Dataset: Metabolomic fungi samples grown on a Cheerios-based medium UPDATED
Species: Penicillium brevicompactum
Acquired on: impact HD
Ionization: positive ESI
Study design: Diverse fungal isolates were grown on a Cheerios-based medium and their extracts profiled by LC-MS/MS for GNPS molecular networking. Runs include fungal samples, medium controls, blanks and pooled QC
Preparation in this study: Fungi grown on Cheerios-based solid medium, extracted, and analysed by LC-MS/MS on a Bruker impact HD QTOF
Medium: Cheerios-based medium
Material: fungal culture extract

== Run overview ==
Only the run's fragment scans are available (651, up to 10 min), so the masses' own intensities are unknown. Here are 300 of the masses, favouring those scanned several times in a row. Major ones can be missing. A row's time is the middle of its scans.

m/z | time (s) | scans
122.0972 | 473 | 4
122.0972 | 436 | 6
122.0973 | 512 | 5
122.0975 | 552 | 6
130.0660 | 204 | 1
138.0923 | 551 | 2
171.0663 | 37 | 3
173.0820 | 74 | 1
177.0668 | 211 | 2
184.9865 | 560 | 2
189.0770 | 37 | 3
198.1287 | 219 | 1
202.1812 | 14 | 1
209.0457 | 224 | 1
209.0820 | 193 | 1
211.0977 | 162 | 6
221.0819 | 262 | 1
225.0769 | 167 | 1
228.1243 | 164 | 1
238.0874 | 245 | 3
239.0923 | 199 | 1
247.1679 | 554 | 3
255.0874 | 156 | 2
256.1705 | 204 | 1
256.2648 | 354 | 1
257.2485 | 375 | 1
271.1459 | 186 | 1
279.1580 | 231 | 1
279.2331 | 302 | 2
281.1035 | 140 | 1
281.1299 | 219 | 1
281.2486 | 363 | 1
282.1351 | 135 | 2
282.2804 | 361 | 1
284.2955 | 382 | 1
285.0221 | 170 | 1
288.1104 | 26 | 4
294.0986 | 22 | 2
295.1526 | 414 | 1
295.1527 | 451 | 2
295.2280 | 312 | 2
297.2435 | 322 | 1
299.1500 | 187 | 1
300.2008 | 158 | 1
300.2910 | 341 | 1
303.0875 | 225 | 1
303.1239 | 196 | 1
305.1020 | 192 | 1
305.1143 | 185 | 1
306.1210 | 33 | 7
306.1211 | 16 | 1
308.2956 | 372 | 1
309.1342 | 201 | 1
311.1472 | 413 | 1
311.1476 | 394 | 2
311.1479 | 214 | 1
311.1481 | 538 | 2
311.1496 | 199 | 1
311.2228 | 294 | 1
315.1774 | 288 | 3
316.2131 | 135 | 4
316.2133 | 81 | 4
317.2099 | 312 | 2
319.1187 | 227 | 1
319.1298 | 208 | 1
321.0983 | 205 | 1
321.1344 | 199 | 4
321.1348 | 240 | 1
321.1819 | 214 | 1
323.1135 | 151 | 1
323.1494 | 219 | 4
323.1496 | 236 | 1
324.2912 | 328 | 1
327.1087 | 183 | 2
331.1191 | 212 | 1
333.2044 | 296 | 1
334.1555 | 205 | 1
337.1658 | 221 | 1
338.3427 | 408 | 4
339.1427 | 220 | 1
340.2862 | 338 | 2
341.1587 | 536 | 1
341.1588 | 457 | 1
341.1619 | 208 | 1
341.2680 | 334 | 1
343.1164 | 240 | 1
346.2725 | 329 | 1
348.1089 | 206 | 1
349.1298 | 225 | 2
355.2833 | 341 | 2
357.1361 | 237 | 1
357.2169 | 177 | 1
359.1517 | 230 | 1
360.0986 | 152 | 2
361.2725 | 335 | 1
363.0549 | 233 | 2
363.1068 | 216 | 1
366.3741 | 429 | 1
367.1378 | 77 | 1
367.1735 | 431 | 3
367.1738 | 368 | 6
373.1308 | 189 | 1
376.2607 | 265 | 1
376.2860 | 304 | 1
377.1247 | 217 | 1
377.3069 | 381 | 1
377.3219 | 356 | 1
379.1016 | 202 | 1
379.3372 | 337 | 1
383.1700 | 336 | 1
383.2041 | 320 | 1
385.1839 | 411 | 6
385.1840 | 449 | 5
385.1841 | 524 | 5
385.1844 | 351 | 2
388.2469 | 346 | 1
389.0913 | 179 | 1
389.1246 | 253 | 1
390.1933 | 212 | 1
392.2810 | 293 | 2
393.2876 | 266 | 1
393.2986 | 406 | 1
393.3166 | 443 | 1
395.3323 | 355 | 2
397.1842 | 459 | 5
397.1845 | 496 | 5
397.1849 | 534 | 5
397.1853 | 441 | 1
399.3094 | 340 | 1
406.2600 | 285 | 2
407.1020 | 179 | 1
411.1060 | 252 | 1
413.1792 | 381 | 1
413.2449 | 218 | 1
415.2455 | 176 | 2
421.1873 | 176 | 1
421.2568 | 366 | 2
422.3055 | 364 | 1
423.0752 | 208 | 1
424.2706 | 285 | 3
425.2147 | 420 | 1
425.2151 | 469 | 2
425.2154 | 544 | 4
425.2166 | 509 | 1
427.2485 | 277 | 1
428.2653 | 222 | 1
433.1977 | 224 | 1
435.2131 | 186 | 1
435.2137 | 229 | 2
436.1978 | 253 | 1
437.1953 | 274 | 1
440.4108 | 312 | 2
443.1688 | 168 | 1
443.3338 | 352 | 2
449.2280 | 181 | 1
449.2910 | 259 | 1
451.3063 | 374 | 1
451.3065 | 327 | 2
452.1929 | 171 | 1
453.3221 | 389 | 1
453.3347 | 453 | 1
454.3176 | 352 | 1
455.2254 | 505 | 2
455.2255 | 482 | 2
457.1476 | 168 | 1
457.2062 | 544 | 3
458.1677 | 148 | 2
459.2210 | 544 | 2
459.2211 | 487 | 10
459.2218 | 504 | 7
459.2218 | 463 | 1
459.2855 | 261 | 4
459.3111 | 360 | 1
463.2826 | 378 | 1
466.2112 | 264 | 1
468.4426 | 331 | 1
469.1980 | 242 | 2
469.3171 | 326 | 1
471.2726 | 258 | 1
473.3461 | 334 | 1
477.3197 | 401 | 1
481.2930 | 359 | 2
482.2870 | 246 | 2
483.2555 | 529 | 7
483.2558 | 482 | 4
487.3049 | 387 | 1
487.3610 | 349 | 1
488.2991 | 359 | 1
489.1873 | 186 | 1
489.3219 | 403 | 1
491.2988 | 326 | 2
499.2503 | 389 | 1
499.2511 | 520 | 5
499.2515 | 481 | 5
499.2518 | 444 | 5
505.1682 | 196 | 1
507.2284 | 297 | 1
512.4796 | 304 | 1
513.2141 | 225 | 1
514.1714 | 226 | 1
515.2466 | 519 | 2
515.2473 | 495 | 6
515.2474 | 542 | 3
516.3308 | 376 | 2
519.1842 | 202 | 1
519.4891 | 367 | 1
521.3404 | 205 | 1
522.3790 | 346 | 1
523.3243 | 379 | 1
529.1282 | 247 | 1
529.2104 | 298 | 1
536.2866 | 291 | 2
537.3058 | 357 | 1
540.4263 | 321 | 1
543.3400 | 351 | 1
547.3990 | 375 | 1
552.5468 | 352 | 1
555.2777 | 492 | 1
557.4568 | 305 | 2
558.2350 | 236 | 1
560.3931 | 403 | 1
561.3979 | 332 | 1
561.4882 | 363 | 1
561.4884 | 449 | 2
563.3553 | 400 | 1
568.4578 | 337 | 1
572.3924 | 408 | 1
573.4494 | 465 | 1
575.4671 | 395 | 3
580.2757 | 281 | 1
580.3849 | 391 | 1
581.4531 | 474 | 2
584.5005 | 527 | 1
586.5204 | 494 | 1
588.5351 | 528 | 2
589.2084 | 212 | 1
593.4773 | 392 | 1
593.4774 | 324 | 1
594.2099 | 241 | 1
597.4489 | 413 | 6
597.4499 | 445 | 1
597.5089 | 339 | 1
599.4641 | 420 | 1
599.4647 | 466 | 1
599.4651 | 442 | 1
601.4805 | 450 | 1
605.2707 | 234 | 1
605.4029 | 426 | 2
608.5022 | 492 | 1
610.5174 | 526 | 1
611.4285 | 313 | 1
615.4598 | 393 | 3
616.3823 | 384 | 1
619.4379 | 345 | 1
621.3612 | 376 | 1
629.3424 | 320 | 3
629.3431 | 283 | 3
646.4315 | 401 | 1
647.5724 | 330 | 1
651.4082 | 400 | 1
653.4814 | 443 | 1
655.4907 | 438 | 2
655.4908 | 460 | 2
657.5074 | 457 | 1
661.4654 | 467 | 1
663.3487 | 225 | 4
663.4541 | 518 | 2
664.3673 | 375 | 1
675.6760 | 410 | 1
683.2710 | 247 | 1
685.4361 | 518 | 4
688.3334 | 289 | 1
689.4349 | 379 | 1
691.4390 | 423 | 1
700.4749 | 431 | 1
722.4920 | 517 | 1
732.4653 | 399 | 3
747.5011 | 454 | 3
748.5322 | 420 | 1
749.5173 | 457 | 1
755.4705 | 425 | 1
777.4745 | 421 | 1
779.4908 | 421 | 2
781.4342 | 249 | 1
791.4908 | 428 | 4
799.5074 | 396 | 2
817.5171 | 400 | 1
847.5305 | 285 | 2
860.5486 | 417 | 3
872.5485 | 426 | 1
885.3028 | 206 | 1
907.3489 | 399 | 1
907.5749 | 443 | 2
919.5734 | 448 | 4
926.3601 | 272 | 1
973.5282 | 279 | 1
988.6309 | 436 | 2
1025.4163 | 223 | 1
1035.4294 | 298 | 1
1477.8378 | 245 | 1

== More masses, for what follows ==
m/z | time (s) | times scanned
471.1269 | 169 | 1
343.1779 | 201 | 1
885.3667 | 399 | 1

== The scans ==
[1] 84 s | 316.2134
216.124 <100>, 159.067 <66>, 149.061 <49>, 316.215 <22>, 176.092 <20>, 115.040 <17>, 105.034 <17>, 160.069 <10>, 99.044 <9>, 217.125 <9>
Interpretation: [M+H]+ of C16H29NO5; a weak lead is COC(=O)CCC(=O)OCCN1C(C)(C)CC(O)CC1(C)C or something close to it. (p = 0.52).
Structure candidates for C16H29NO5 [M+H]+, most likely first:
- COC(=O)CCC(=O)OCCN1C(C)(C)CC(O)CC1(C)C (0.41)
- C=C(CC(=O)OC)OOCCN1C(C)(C)CC(O)CC1(C)C (0.07)
- COC(=O)CCC(=O)OCCN1C(C)(C)CCC(O)C1(C)C (0.05)
- not listed (0.47)
Peak formulas, by exact mass:
- 99.044 = C5H7O2+
- 105.034 = C7H5O+
- 115.040 = C5H7O3+
- 149.061 = C9H9O2+
- 159.067 = C7H11O4+
- 176.092 = C7H14NO4+
- 216.124 = C10H18NO4+
- 316.215 = precursor

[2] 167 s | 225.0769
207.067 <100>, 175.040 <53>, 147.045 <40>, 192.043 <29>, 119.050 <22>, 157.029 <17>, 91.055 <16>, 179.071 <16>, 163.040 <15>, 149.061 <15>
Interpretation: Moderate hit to Sinapic acid, COc1cc(C=CC(=O)O)cc(OC)c1O; C11H12O5 as [M+H]+. The formula is firmer than the structure.
Peak formulas, by exact mass:
- 91.055 = C7H7+
- 119.050 = C8H7O+
- 147.045 = C9H7O2+ loss of C2H6O3
- 163.040 = C9H7O3+ loss of C2H6O2
- 175.040 = C10H7O3+
- 179.071 = C10H11O3+ loss of CH2O2
- 207.067 = C11H11O4+ loss of H2O

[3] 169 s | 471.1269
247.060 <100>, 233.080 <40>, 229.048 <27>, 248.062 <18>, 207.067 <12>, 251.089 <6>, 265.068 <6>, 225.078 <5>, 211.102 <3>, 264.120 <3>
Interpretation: Comes out with scan 2, and the two masses fit one molecule, C11H12O5, as [M+H]+ there and [2M+Na]+ here. [2M+Na]+ of C11H12O5, probably Sinapic acid, COc1cc(C=CC(=O)O)cc(OC)c1O. This ion alone may not settle the call. (p = 0.72).
Peak formulas, by exact mass:
- 207.067 = C11H11O4+
- 225.078 = C11H13O5+
- 229.048 = C11H10NaO4+
- 233.080 = C11H14NaO4+

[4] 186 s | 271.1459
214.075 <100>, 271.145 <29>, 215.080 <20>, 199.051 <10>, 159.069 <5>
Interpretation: Quinolactacin A, C16H18N2O2, [M+H]+, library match (level 2). SMILES CCC(C)C1NC(=O)c2c1n(C)c1ccccc1c2=O.
Peak formulas, by exact mass:
- 199.051 = C11H7N2O2+ loss of C5H12
- 271.145 = precursor

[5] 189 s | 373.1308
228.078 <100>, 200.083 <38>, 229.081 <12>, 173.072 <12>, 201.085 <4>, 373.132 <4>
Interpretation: [M+H]+ of C21H16N4O3; best candidate, uncertain: Alantrypinone, CC12NC(=O)C(CC13C(=O)Nc1ccccc13)n1c2nc2ccccc2c1=O. (p = 0.60).
Structure candidates for C21H16N4O3 [M+H]+, most likely first:
- Alantrypinone, CC12NC(=O)C(CC13C(=O)Nc1ccccc13)n1c2nc2ccccc2c1=O (0.60)
- not listed (0.40)
Peak formulas, by exact mass:
- 173.072 = C10H9N2O+
- 200.083 = C11H10N3O+
- 228.078 = C12H10N3O2+
- 373.132 = precursor

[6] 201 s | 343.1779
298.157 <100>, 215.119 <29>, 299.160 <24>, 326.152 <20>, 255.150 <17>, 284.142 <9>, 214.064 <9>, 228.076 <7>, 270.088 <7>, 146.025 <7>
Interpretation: [M+H]+ of C18H22N4O3; a weak lead is Polonimide C, CC(C)CC1NC(=O)C(CCC(N)=O)n2c1nc1ccccc1c2=O or something close to it. (p = 0.51).
Structure candidates for C18H22N4O3 [M+H]+, most likely first:
- Polonimide C, CC(C)CC1NC(=O)C(CCC(N)=O)n2c1nc1ccccc1c2=O (0.41)
- CCC(C)C1NC(=O)C(CCC(N)=O)n2c1nc1ccccc1c2=O (0.21)
- not listed (0.38)
Peak formulas, by exact mass:
- 215.119 = C13H15N2O+
- 228.076 = C12H10N3O2+
- 255.150 = C16H19N2O+ loss of C2H4N2O2
- 270.088 = C14H12N3O3+ loss of C4H11N
- 284.142 = C16H18N3O2+ loss of C2H5NO
- 298.157 = C17H20N3O2+ loss of CH3NO
- 326.152 = C18H20N3O3+ loss of NH3

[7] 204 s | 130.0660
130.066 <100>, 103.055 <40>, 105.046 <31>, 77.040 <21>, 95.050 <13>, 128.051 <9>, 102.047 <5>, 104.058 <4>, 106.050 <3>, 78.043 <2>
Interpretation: Neutral formula C9H7N ([M+H]+); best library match Quinoline, SMILES c1ccc2ncccc2c1. Alternative with the same formula: Isoquinoline (c1ccc2cnccc2c1).
Peak formulas, by exact mass:
- 77.040 = C6H5+ loss of C3H3N
- 103.055 = C8H7+ loss of HCN
- 130.066 = precursor

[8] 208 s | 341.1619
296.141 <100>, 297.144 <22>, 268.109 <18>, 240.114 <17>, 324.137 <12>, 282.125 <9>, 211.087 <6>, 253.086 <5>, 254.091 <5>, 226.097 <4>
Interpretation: [M+H]+ of C18H20N4O3; best candidate, uncertain: aurantiomide C, CC(C)C=C1NC(=O)C(CCC(N)=O)n2c1nc1ccccc1c2=O. (p = 0.56).
Structure candidates for C18H20N4O3 [M+H]+, most likely first:
- aurantiomide C, CC(C)C=C1NC(=O)C(CCC(N)=O)n2c1nc1ccccc1c2=O (0.56)
- not listed (0.44)
Peak formulas, by exact mass:
- 211.087 = C13H11N2O+
- 240.114 = C14H14N3O+
- 268.109 = C15H14N3O2+ loss of C3H7NO
- 282.125 = C16H16N3O2+ loss of C2H5NO
- 296.141 = C17H18N3O2+ loss of CH3NO
- 324.137 = C18H18N3O3+ loss of NH3

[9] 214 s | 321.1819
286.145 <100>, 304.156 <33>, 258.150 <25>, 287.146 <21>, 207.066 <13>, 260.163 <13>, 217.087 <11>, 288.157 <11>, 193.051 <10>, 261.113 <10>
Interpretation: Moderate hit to Microsphaerone C 120103, NC(=O)c1c[nH]c(C=CCCCCCCCCC(=O)O)cc1=O; C17H24N2O4 as [M+H]+. The formula is firmer than the structure. Branching and double-bond position are not determined by this spectrum.
Peak formulas, by exact mass:
- 258.150 = C16H20NO2+ loss of CH5NO2
- 286.145 = C17H20NO3+ loss of H2O + NH3
- 304.156 = C17H22NO4+ loss of NH3

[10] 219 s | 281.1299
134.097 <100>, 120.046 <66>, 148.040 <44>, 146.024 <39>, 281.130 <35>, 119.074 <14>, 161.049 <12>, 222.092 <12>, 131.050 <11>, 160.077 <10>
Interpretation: cyclopeptine, C17H16N2O2, [M+H]+, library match (level 2). SMILES C1(=O)c2ccccc2NC(=O)C(Cc2ccccc2)N1C.
Peak formulas, by exact mass:
- 120.046 = C7H6NO+
- 131.050 = C9H7O+
- 134.097 = C9H12N+
- 148.040 = C8H6NO2+
- 160.077 = C10H10NO+
- 222.092 = C15H12NO+ loss of C2H5NO
- 281.130 = precursor

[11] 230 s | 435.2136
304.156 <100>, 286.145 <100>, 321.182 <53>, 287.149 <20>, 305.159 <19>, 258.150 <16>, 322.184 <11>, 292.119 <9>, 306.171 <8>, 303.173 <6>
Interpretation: [M+H]+ of C22H30N2O7; probably Himeic acid E, CC(CC(=O)NC(=O)c1c[nH]c(C=CCCCCCCCCC(=O)O)cc1=O)C(=O)O or a near isomer. (p = 0.71). Likely class: Fatty Acyls.
Peak formulas, by exact mass:
- 258.150 = C16H20NO2+
- 286.145 = C17H20NO3+
- 292.119 = C15H18NO5+
- 303.173 = C17H23N2O3+
- 304.156 = C17H22NO4+
- 306.171 = C17H24NO4+
- 321.182 = C17H25N2O4+

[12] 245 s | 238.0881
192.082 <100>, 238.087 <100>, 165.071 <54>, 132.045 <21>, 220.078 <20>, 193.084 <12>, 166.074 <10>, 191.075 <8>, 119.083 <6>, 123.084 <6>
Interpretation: Formula C15H11NO2, ion [M+H]+. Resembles Viridicatin (c1(O)c(-c2ccccc2)c2ccccc2[nH]c1=O) but not peak for peak; possibly an isomer.
Peak formulas, by exact mass:
- 132.045 = C8H6NO+
- 165.071 = C13H9+ loss of C2H3NO2
- 192.082 = C14H10N+ loss of CH2O2
- 220.078 = C15H10NO+ loss of H2O
- 238.087 = precursor

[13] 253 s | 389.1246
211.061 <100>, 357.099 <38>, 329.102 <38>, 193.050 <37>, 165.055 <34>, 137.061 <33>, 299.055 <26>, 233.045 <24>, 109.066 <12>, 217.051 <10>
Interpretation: C20H20O8, seen as [M+H]+. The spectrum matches 3-O-methylfunicone, CC=Cc1occ(C(=O)c2c(OC)cc(OC)cc2C(=O)OC)c(=O)c1OC (MSI level 2).
Peak formulas, by exact mass:
- 109.066 = C7H9O+
- 165.055 = C9H9O3+ (piece *c1coc(C=CC)c(OC)c1=O)
- 193.050 = C10H9O4+
- 211.061 = C10H11O5+
- 217.051 = C12H9O4+
- 233.045 = C12H9O5+
- 299.055 = C16H11O6+ loss of C4H10O2
- 329.102 = C18H17O6+ (piece *c1cc(OC)cc(OC)c1C(=O)c1coc(C=CC)c(OC)c1=O)
- 357.099 = C19H17O7+ loss of CH4O

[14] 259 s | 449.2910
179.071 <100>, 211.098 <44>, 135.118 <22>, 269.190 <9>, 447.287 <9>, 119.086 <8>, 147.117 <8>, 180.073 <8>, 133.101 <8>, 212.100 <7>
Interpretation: [M+H]+ of C26H40O6; best candidate, uncertain: COC(=O)C1=C(C)C(C)(CC=C(C)CCC=C(C)CCC(O)C(C)(C)O)C(O)=C(C)C1=O. (p = 0.59). Likely class: Prenol lipids.
Structure candidates for C26H40O6 [M+H]+, most likely first:
- COC(=O)C1=C(C)C(C)(CC=C(C)CCC=C(C)CCC(O)C(C)(C)O)C(O)=C(C)C1=O (0.59)
- COC(=O)C1=C(C)C(C)(CC=C(C)CCC2C(C)(O)CCC(O)C2(C)C)C(=O)C(C)=C1O (0.07)
- not listed (0.34)
Peak formulas, by exact mass:
- 119.086 = C9H11+
- 133.101 = C10H13+
- 135.118 = C10H15+
- 147.117 = C11H15+
- 179.071 = C10H11O3+
- 211.098 = C11H15O4+
- 269.190 = C19H25O+

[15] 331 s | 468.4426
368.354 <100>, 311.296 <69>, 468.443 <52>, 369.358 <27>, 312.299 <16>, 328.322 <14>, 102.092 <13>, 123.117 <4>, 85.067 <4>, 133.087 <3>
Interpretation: [M+H]+ of C29H57NO3; a weak lead is CCCCCCCCCCCCCCCCCC(=O)OCCN1C(C)(C)CC(O)CC1(C)C or something close to it. (p = 0.62).
Peak formulas, by exact mass:
- 102.092 = C5H12NO+
- 123.117 = C9H15+
- 311.296 = C20H39O2+
- 328.322 = C20H42NO2+
- 368.354 = C23H46NO2+
- 468.443 = precursor

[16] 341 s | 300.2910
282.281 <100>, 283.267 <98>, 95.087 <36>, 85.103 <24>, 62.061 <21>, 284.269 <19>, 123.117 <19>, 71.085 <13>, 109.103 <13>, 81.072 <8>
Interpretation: [M+H]+ of C18H37NO2. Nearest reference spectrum Palmitoylethanolamide, CCCCCCCCCCCCCCCC(=O)NCCO; the fit is partial, so an isomer is as likely. Chain, branch and double-bond positions are not determined.
Peak formulas, by exact mass:
- 62.061 = C2H8NO+
- 71.085 = C5H11+
- 85.103 = C6H13+
- 282.281 = C18H36NO+ loss of H2O
- 283.267 = C18H35O2+ loss of NH3

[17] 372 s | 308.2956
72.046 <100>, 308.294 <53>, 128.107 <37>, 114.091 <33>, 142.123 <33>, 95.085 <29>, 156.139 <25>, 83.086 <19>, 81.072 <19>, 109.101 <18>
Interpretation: A weak lead: FA 18:2 amide of dimethylamine, C20H37NO, [M+H]+. (p = 0.53).
Peak formulas, by exact mass:
- 72.046 = C3H6NO+
- 83.086 = C6H11+
- 95.085 = C7H11+
- 109.101 = C8H13+
- 128.107 = C7H14NO+
- 142.123 = C8H16NO+
- 156.139 = C9H18NO+
- 308.294 = precursor

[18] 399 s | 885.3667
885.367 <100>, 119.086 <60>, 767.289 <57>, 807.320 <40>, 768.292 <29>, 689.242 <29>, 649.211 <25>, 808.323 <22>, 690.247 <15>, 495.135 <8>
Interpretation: [M+H]+ of C53H58O8P2; best candidate, uncertain: CC(C)(c1ccccc1)c1ccc(OP2(=O)OCC3(CO2)COP(=O)(Oc2ccc(C(C)(C)c4ccccc4)cc2C(C)(C)c2ccccc2)OC3)c(C(C)(C)c2ccccc2)c1. (p = 0.55).
Structure candidates for C53H58O8P2 [M+H]+, most likely first:
- CC(C)(c1ccccc1)c1ccc(OP2(=O)OCC3(CO2)COP(=O)(Oc2ccc(C(C)(C)c4ccccc4)cc2C(C)(C)c2ccccc2)OC3)c(C(C)(C)c2ccccc2)c1 (0.55)
- not listed (0.45)
Peak formulas, by exact mass:
- 119.086 = C9H11+
- 689.242 = C38H43O8P2+
- 807.320 = C47H53O8P2+ loss of C6H6
- 885.367 = precursor

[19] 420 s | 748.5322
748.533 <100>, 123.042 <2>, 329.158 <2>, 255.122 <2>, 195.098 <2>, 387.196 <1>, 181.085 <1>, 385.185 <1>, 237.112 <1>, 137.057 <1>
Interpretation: A weak lead: HexCer 35:3;O3, C41H75NO9, [M+Na]+. This ion alone may not settle the call. (p = 0.60).
Peak formulas, by exact mass:
- 181.085 = C8H14NaO3+
- 237.112 = C11H18NaO4+
- 255.122 = C11H20NaO5+
- 748.533 = precursor

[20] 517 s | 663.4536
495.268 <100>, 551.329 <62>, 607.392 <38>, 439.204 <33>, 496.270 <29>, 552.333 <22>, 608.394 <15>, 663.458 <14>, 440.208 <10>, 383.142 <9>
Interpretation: C42H63O4P, seen as [M+H]+. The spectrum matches Tris(2,4-di-tert-butylphenyl)phosphate, CC(C)(C)c1ccc(OP(=O)(Oc2ccc(C(C)(C)C)cc2C(C)(C)C)Oc2ccc(C(C)(C)C)cc2C(C)(C)C)c(C(C)(C)C)c1 (MSI level 2). A positional isomer or stereoisomer could give the same spectrum.
Peak formulas, by exact mass:
- 383.142 = C22H24O4P+
- 439.204 = C26H32O4P+
- 495.268 = C30H40O4P+
- 551.329 = C34H48O4P+
- 607.392 = C38H56O4P+ loss of C4H8
- 663.458 = precursor

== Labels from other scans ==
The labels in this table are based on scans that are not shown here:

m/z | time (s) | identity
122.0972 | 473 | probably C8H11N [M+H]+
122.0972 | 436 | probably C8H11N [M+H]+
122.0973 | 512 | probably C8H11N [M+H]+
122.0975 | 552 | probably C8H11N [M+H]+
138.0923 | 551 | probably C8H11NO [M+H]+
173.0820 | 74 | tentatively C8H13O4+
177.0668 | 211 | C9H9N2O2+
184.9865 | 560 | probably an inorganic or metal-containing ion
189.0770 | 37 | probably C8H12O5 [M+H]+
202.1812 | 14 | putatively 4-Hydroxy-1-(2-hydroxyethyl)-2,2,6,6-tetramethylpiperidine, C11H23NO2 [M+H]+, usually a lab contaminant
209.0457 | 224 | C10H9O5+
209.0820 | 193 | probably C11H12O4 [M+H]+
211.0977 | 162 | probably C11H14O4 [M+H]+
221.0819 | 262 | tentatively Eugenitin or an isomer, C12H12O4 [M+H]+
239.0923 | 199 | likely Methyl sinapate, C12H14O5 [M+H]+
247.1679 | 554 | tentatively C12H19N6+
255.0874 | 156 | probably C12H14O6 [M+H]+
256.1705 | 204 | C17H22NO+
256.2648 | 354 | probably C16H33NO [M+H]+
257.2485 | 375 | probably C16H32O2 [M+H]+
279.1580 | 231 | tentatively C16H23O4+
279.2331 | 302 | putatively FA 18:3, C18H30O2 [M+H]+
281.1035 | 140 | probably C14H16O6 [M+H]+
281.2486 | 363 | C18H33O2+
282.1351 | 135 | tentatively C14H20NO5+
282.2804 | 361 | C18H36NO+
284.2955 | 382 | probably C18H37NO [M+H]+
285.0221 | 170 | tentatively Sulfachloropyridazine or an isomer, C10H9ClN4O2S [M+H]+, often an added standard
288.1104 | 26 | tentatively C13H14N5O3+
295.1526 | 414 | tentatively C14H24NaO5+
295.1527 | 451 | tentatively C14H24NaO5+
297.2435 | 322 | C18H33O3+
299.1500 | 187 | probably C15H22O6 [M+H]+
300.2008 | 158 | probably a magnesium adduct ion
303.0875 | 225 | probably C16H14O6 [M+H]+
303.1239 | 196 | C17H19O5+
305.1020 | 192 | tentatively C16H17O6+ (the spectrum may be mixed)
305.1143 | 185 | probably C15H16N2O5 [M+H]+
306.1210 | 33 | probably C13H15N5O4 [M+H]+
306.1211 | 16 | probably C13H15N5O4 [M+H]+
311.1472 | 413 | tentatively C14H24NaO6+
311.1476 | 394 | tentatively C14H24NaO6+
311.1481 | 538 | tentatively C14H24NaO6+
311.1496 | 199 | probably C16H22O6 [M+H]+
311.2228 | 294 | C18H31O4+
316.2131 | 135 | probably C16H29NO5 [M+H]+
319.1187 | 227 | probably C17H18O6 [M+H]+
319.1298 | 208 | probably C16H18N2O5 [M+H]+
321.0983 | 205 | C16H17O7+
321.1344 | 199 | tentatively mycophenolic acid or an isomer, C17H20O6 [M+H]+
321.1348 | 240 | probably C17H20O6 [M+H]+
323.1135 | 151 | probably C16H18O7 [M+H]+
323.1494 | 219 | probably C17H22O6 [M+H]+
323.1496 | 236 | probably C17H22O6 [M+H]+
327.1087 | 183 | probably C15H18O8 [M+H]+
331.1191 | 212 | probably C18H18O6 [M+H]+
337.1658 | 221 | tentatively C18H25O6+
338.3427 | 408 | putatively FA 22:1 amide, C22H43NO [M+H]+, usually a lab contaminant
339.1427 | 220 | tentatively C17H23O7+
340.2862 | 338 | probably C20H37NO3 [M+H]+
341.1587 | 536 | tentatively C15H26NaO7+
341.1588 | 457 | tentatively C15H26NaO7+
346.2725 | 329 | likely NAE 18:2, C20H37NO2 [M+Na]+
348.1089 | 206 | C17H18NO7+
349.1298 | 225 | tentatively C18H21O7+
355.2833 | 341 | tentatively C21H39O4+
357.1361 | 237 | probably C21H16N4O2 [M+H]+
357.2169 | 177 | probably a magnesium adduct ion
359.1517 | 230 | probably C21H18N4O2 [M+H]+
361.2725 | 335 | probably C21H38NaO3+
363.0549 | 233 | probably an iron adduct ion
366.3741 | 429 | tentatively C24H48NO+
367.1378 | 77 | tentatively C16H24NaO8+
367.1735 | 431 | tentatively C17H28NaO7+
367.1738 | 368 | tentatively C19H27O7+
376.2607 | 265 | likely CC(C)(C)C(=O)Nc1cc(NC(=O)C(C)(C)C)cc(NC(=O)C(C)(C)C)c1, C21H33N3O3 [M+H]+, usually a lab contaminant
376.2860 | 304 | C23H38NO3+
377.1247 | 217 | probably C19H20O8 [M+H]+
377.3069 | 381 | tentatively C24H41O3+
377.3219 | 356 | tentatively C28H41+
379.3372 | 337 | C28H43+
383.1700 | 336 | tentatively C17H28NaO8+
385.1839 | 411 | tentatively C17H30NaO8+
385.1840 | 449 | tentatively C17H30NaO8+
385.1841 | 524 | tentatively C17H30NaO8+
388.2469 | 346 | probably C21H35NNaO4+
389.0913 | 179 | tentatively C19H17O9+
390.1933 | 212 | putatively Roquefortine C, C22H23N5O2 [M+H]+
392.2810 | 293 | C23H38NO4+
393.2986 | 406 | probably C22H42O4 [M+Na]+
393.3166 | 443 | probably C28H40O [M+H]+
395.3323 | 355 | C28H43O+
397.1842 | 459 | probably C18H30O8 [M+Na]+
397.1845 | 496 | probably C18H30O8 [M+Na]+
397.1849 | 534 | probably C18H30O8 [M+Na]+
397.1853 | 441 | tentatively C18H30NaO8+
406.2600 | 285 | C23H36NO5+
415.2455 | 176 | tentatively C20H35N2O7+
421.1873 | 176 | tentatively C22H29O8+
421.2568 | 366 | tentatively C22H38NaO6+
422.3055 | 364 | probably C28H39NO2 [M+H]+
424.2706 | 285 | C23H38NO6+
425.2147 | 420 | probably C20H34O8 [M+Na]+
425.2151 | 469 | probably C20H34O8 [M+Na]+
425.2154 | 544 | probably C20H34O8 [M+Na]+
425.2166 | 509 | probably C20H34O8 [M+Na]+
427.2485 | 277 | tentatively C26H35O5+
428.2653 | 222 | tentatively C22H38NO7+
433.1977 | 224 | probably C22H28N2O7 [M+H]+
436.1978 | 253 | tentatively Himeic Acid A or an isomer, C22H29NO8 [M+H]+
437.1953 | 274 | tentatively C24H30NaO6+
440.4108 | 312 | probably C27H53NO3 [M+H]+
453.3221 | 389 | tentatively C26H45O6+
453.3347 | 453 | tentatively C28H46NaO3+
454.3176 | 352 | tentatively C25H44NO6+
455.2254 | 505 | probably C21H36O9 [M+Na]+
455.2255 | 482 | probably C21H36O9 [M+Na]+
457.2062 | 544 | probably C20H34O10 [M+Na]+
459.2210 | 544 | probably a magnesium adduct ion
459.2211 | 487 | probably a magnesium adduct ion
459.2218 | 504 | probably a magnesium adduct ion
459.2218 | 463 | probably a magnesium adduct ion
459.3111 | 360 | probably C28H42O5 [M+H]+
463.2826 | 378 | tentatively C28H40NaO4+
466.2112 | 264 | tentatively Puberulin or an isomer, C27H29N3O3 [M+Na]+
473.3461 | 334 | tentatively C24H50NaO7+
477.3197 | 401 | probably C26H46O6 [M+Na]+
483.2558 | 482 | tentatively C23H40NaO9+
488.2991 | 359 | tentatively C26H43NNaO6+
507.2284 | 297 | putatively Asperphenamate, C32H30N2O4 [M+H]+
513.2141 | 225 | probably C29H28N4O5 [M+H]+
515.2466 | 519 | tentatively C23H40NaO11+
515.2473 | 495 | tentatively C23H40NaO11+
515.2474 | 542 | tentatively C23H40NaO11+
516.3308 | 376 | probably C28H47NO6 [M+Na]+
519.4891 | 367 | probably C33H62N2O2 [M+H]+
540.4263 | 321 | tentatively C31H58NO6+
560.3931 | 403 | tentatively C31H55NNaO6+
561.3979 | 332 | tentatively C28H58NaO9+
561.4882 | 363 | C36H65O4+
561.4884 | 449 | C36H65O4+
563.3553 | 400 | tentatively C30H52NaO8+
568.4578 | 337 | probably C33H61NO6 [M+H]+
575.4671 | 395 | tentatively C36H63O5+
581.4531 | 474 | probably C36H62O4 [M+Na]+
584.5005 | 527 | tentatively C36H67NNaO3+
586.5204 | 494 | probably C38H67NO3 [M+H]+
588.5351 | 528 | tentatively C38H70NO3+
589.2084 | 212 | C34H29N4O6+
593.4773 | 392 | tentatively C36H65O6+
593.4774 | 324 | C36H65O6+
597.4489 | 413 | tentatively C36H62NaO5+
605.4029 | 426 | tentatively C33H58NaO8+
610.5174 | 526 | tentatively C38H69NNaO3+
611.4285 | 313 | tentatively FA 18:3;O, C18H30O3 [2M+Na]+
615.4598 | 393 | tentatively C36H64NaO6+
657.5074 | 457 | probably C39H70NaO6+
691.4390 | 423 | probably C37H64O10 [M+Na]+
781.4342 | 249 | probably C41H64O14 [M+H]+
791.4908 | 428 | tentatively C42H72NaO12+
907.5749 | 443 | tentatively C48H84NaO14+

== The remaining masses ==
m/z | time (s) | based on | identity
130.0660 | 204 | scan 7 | putatively Quinoline or an isomer, C9H7N [M+H]+
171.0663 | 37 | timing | probably [M+H-H2O]+ of the molecule that gives 189.0770 (C8H12O5)
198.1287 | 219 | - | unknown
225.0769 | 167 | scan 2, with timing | probably [M+H]+ of the molecule that gives 471.1269 (likely Sinapic acid)
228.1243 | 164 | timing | probably [M+NH4]+ of the molecule that gives 211.0977 (C11H14O4)
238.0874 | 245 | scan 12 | tentatively Viridicatin or an isomer, C15H11NO2 [M+H]+
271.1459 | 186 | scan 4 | putatively Quinolactacin A, C16H18N2O2 [M+H]+
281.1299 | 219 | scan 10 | putatively cyclopeptine, C17H16N2O2 [M+H]+
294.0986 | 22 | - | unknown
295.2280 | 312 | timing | probably [M+H]+ of the molecule that gives 611.4285 (tentatively FA 18:3;O)
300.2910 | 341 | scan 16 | tentatively Palmitoylethanolamide or an isomer, C18H37NO2 [M+H]+
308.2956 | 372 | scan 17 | tentatively FA 18:2 amide of dimethylamine, C20H37NO [M+H]+
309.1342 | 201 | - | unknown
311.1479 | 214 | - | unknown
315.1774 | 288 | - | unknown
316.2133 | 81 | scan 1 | tentatively COC(=O)CCC(=O)OCCN1C(C)(C)CC(O)CC1(C)C or an isomer, C16H29NO5 [M+H]+, usually a lab contaminant
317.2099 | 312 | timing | probably [M+Na]+ of the molecule that gives 611.4285 (tentatively FA 18:3;O)
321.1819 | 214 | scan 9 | tentatively Microsphaerone C 120103 or an isomer, C17H24N2O4 [M+H]+
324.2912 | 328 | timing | probably [M+H]+ of the molecule that gives 346.2725 (likely NAE 18:2)
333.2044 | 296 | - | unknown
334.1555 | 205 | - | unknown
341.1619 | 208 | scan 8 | tentatively aurantiomide C, C18H20N4O3 [M+H]+
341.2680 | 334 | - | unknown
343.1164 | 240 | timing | probably [M+Na]+ of the molecule that gives 321.1348 (C17H20O6)
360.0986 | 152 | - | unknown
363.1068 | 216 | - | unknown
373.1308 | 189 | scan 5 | tentatively Alantrypinone, C21H16N4O3 [M+H]+
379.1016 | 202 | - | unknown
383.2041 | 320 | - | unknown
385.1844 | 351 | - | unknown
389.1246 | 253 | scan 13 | putatively 3-O-methylfunicone, C20H20O8 [M+H]+
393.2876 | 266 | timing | probably [M+NH4]+ of the molecule that gives 376.2607 (C21H33N3O3), usually a lab contaminant
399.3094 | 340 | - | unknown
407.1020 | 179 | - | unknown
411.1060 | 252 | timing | probably [M+Na]+ of the molecule that gives 389.1246 (putatively 3-O-methylfunicone)
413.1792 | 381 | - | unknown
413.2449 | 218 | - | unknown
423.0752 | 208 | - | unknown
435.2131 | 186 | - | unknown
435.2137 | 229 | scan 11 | likely Himeic acid E or an isomer, C22H30N2O7 [M+H]+
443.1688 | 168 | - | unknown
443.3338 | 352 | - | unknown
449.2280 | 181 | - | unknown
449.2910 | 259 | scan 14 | tentatively COC(=O)C1=C(C)C(C)(CC=C(C)CCC=C(C)CCC(O)C(C)(C)O)C(O)=C(C)C1=O, C26H40O6 [M+H]+
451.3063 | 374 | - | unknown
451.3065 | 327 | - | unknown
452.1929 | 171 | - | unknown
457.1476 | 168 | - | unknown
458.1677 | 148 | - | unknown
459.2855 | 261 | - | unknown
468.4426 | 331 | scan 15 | tentatively CCCCCCCCCCCCCCCCCC(=O)OCCN1C(C)(C)CC(O)CC1(C)C or an isomer, C29H57NO3 [M+H]+, usually a lab contaminant
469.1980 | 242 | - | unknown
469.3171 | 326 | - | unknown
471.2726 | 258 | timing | probably [M+Na]+ of the molecule that gives 449.2910 (C26H40O6)
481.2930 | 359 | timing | probably [M+Na]+ of the molecule that gives 459.3111 (C28H42O5)
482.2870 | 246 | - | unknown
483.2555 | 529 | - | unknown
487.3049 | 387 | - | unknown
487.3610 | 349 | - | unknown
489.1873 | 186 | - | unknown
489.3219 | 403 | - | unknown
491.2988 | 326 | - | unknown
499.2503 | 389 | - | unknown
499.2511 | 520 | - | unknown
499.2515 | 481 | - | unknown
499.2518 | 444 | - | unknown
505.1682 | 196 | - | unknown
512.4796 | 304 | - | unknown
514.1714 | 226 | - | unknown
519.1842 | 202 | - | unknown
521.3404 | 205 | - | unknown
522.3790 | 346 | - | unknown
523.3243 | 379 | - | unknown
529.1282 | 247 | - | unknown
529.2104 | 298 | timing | probably [M+Na]+ of the molecule that gives 507.2284 (putatively Asperphenamate)
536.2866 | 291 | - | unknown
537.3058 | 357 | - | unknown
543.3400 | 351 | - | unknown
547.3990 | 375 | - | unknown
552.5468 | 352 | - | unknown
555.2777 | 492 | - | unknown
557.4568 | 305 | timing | probably [2M+H]+ of the molecule that gives 279.2331 (putatively FA 18:3)
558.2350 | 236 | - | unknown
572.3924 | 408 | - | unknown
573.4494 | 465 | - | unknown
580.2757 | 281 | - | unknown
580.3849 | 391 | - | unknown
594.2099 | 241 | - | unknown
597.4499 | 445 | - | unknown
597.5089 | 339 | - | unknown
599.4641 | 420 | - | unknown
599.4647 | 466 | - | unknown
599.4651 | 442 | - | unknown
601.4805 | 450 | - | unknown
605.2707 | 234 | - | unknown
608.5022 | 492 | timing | probably [M+Na]+ of the molecule that gives 586.5204 (C38H67NO3)
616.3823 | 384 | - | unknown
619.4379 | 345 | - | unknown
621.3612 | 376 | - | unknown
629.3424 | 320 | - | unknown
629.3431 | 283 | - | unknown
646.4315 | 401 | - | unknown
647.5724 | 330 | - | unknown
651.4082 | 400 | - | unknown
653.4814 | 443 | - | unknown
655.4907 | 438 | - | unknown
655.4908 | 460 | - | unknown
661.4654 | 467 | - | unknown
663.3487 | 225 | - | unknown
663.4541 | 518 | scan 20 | putatively Tris(2,4-di-tert-butylphenyl)phosphate, C42H63O4P [M+H]+, usually a lab contaminant
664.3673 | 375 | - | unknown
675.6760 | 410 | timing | probably [2M+H]+ of the molecule that gives 338.3427 (putatively FA 22:1 amide), usually a lab contaminant
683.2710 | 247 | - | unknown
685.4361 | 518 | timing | probably [M+Na]+ of the molecule that gives 663.4541 (putatively Tris(2,4-di-tert-butylphenyl)phosphate), usually a lab contaminant
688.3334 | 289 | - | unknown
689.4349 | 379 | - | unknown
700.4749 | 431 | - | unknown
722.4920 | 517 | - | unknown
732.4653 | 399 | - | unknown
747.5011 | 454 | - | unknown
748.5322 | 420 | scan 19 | tentatively HexCer 35:3;O3, C41H75NO9 [M+Na]+
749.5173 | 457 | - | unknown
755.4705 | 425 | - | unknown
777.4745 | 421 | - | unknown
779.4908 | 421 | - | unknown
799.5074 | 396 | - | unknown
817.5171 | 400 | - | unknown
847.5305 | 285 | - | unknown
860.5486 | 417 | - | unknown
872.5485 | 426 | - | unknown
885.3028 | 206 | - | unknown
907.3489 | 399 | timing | probably [M+Na]+ of the molecule that gives 885.3667 (C53H58O8P2), usually a lab contaminant
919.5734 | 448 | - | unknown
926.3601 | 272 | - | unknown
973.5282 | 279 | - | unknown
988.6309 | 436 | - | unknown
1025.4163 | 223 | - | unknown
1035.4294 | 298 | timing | probably [2M+Na]+ of the molecule that gives 507.2284 (putatively Asperphenamate)
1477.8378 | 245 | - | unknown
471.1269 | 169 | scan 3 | likely Sinapic acid, C11H12O5 [2M+Na]+
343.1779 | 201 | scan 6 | tentatively Polonimide C or an isomer, C18H22N4O3 [M+H]+
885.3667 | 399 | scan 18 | tentatively CC(C)(c1ccccc1)c1ccc(OP2(=O)OCC3(CO2)COP(=O)(Oc2ccc(C(C)(C)c4ccccc4)cc2C(C)(C)c2ccccc2)OC3)c(C(C)(C)c2ccccc2)c1, C53H58O8P2 [M+H]+, usually a lab contaminant

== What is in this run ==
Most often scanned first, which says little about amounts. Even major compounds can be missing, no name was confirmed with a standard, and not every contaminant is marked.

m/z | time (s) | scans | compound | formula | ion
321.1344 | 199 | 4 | tentatively mycophenolic acid or an isomer | C17H20O6 | [M+H]+
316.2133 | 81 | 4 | tentatively COC(=O)CCC(=O)OCCN1C(C)(C)CC(O)CC1(C)C or an isomer, usually a lab contaminant | C16H29NO5 | [M+H]+
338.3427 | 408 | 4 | putatively FA 22:1 amide, usually a lab contaminant | C22H43NO | [M+H]+
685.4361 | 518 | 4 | putatively Tris(2,4-di-tert-butylphenyl)phosphate, usually a lab contaminant | C42H63O4P | probably [M+Na]+
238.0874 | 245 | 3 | tentatively Viridicatin or an isomer | C15H11NO2 | [M+H]+
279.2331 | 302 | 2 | putatively FA 18:3 | C18H30O2 | [M+H]+
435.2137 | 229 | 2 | likely Himeic acid E or an isomer | C22H30N2O7 | [M+H]+
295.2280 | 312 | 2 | tentatively FA 18:3;O | C18H30O3 | probably [M+H]+
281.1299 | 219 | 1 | putatively cyclopeptine | C17H16N2O2 | [M+H]+
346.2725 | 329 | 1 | likely NAE 18:2 | C20H37NO2 | [M+Na]+
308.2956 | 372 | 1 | tentatively FA 18:2 amide of dimethylamine | C20H37NO | [M+H]+
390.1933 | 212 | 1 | putatively Roquefortine C | C22H23N5O2 | [M+H]+
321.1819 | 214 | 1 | tentatively Microsphaerone C 120103 or an isomer | C17H24N2O4 | [M+H]+
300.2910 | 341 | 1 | tentatively Palmitoylethanolamide or an isomer | C18H37NO2 | [M+H]+
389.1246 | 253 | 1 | putatively 3-O-methylfunicone | C20H20O8 | [M+H]+
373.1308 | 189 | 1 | tentatively Alantrypinone | C21H16N4O3 | [M+H]+
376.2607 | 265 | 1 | likely CC(C)(C)C(=O)Nc1cc(NC(=O)C(C)(C)C)cc(NC(=O)C(C)(C)C)c1, usually a lab contaminant | C21H33N3O3 | [M+H]+
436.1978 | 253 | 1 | tentatively Himeic Acid A or an isomer | C22H29NO8 | [M+H]+
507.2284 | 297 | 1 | putatively Asperphenamate | C32H30N2O4 | [M+H]+
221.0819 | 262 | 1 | tentatively Eugenitin or an isomer | C12H12O4 | [M+H]+
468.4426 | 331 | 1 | tentatively CCCCCCCCCCCCCCCCCC(=O)OCCN1C(C)(C)CC(O)CC1(C)C or an isomer, usually a lab contaminant | C29H57NO3 | [M+H]+
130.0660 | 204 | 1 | putatively Quinoline or an isomer | C9H7N | [M+H]+
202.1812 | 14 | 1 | putatively 4-Hydroxy-1-(2-hydroxyethyl)-2,2,6,6-tetramethylpiperidine, usually a lab contaminant | C11H23NO2 | [M+H]+
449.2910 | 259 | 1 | tentatively COC(=O)C1=C(C)C(C)(CC=C(C)CCC=C(C)CCC(O)C(C)(C)O)C(O)=C(C)C1=O | C26H40O6 | [M+H]+
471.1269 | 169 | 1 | likely Sinapic acid | C11H12O5 | [2M+Na]+
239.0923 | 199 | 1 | likely Methyl sinapate | C12H14O5 | [M+H]+
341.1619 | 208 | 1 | tentatively aurantiomide C | C18H20N4O3 | [M+H]+
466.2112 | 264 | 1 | tentatively Puberulin or an isomer | C27H29N3O3 | [M+Na]+
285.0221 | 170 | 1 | tentatively Sulfachloropyridazine or an isomer, often an added standard | C10H9ClN4O2S | [M+H]+
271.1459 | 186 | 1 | putatively Quinolactacin A | C16H18N2O2 | [M+H]+
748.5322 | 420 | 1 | tentatively HexCer 35:3;O3 | C41H75NO9 | [M+Na]+
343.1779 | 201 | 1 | tentatively Polonimide C or an isomer | C18H22N4O3 | [M+H]+
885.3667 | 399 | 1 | tentatively CC(C)(c1ccccc1)c1ccc(OP2(=O)OCC3(CO2)COP(=O)(Oc2ccc(C(C)(C)c4ccccc4)cc2C(C)(C)c2ccccc2)OC3)c(C(C)(C)c2ccccc2)c1, usually a lab contaminant | C53H58O8P2 | [M+H]+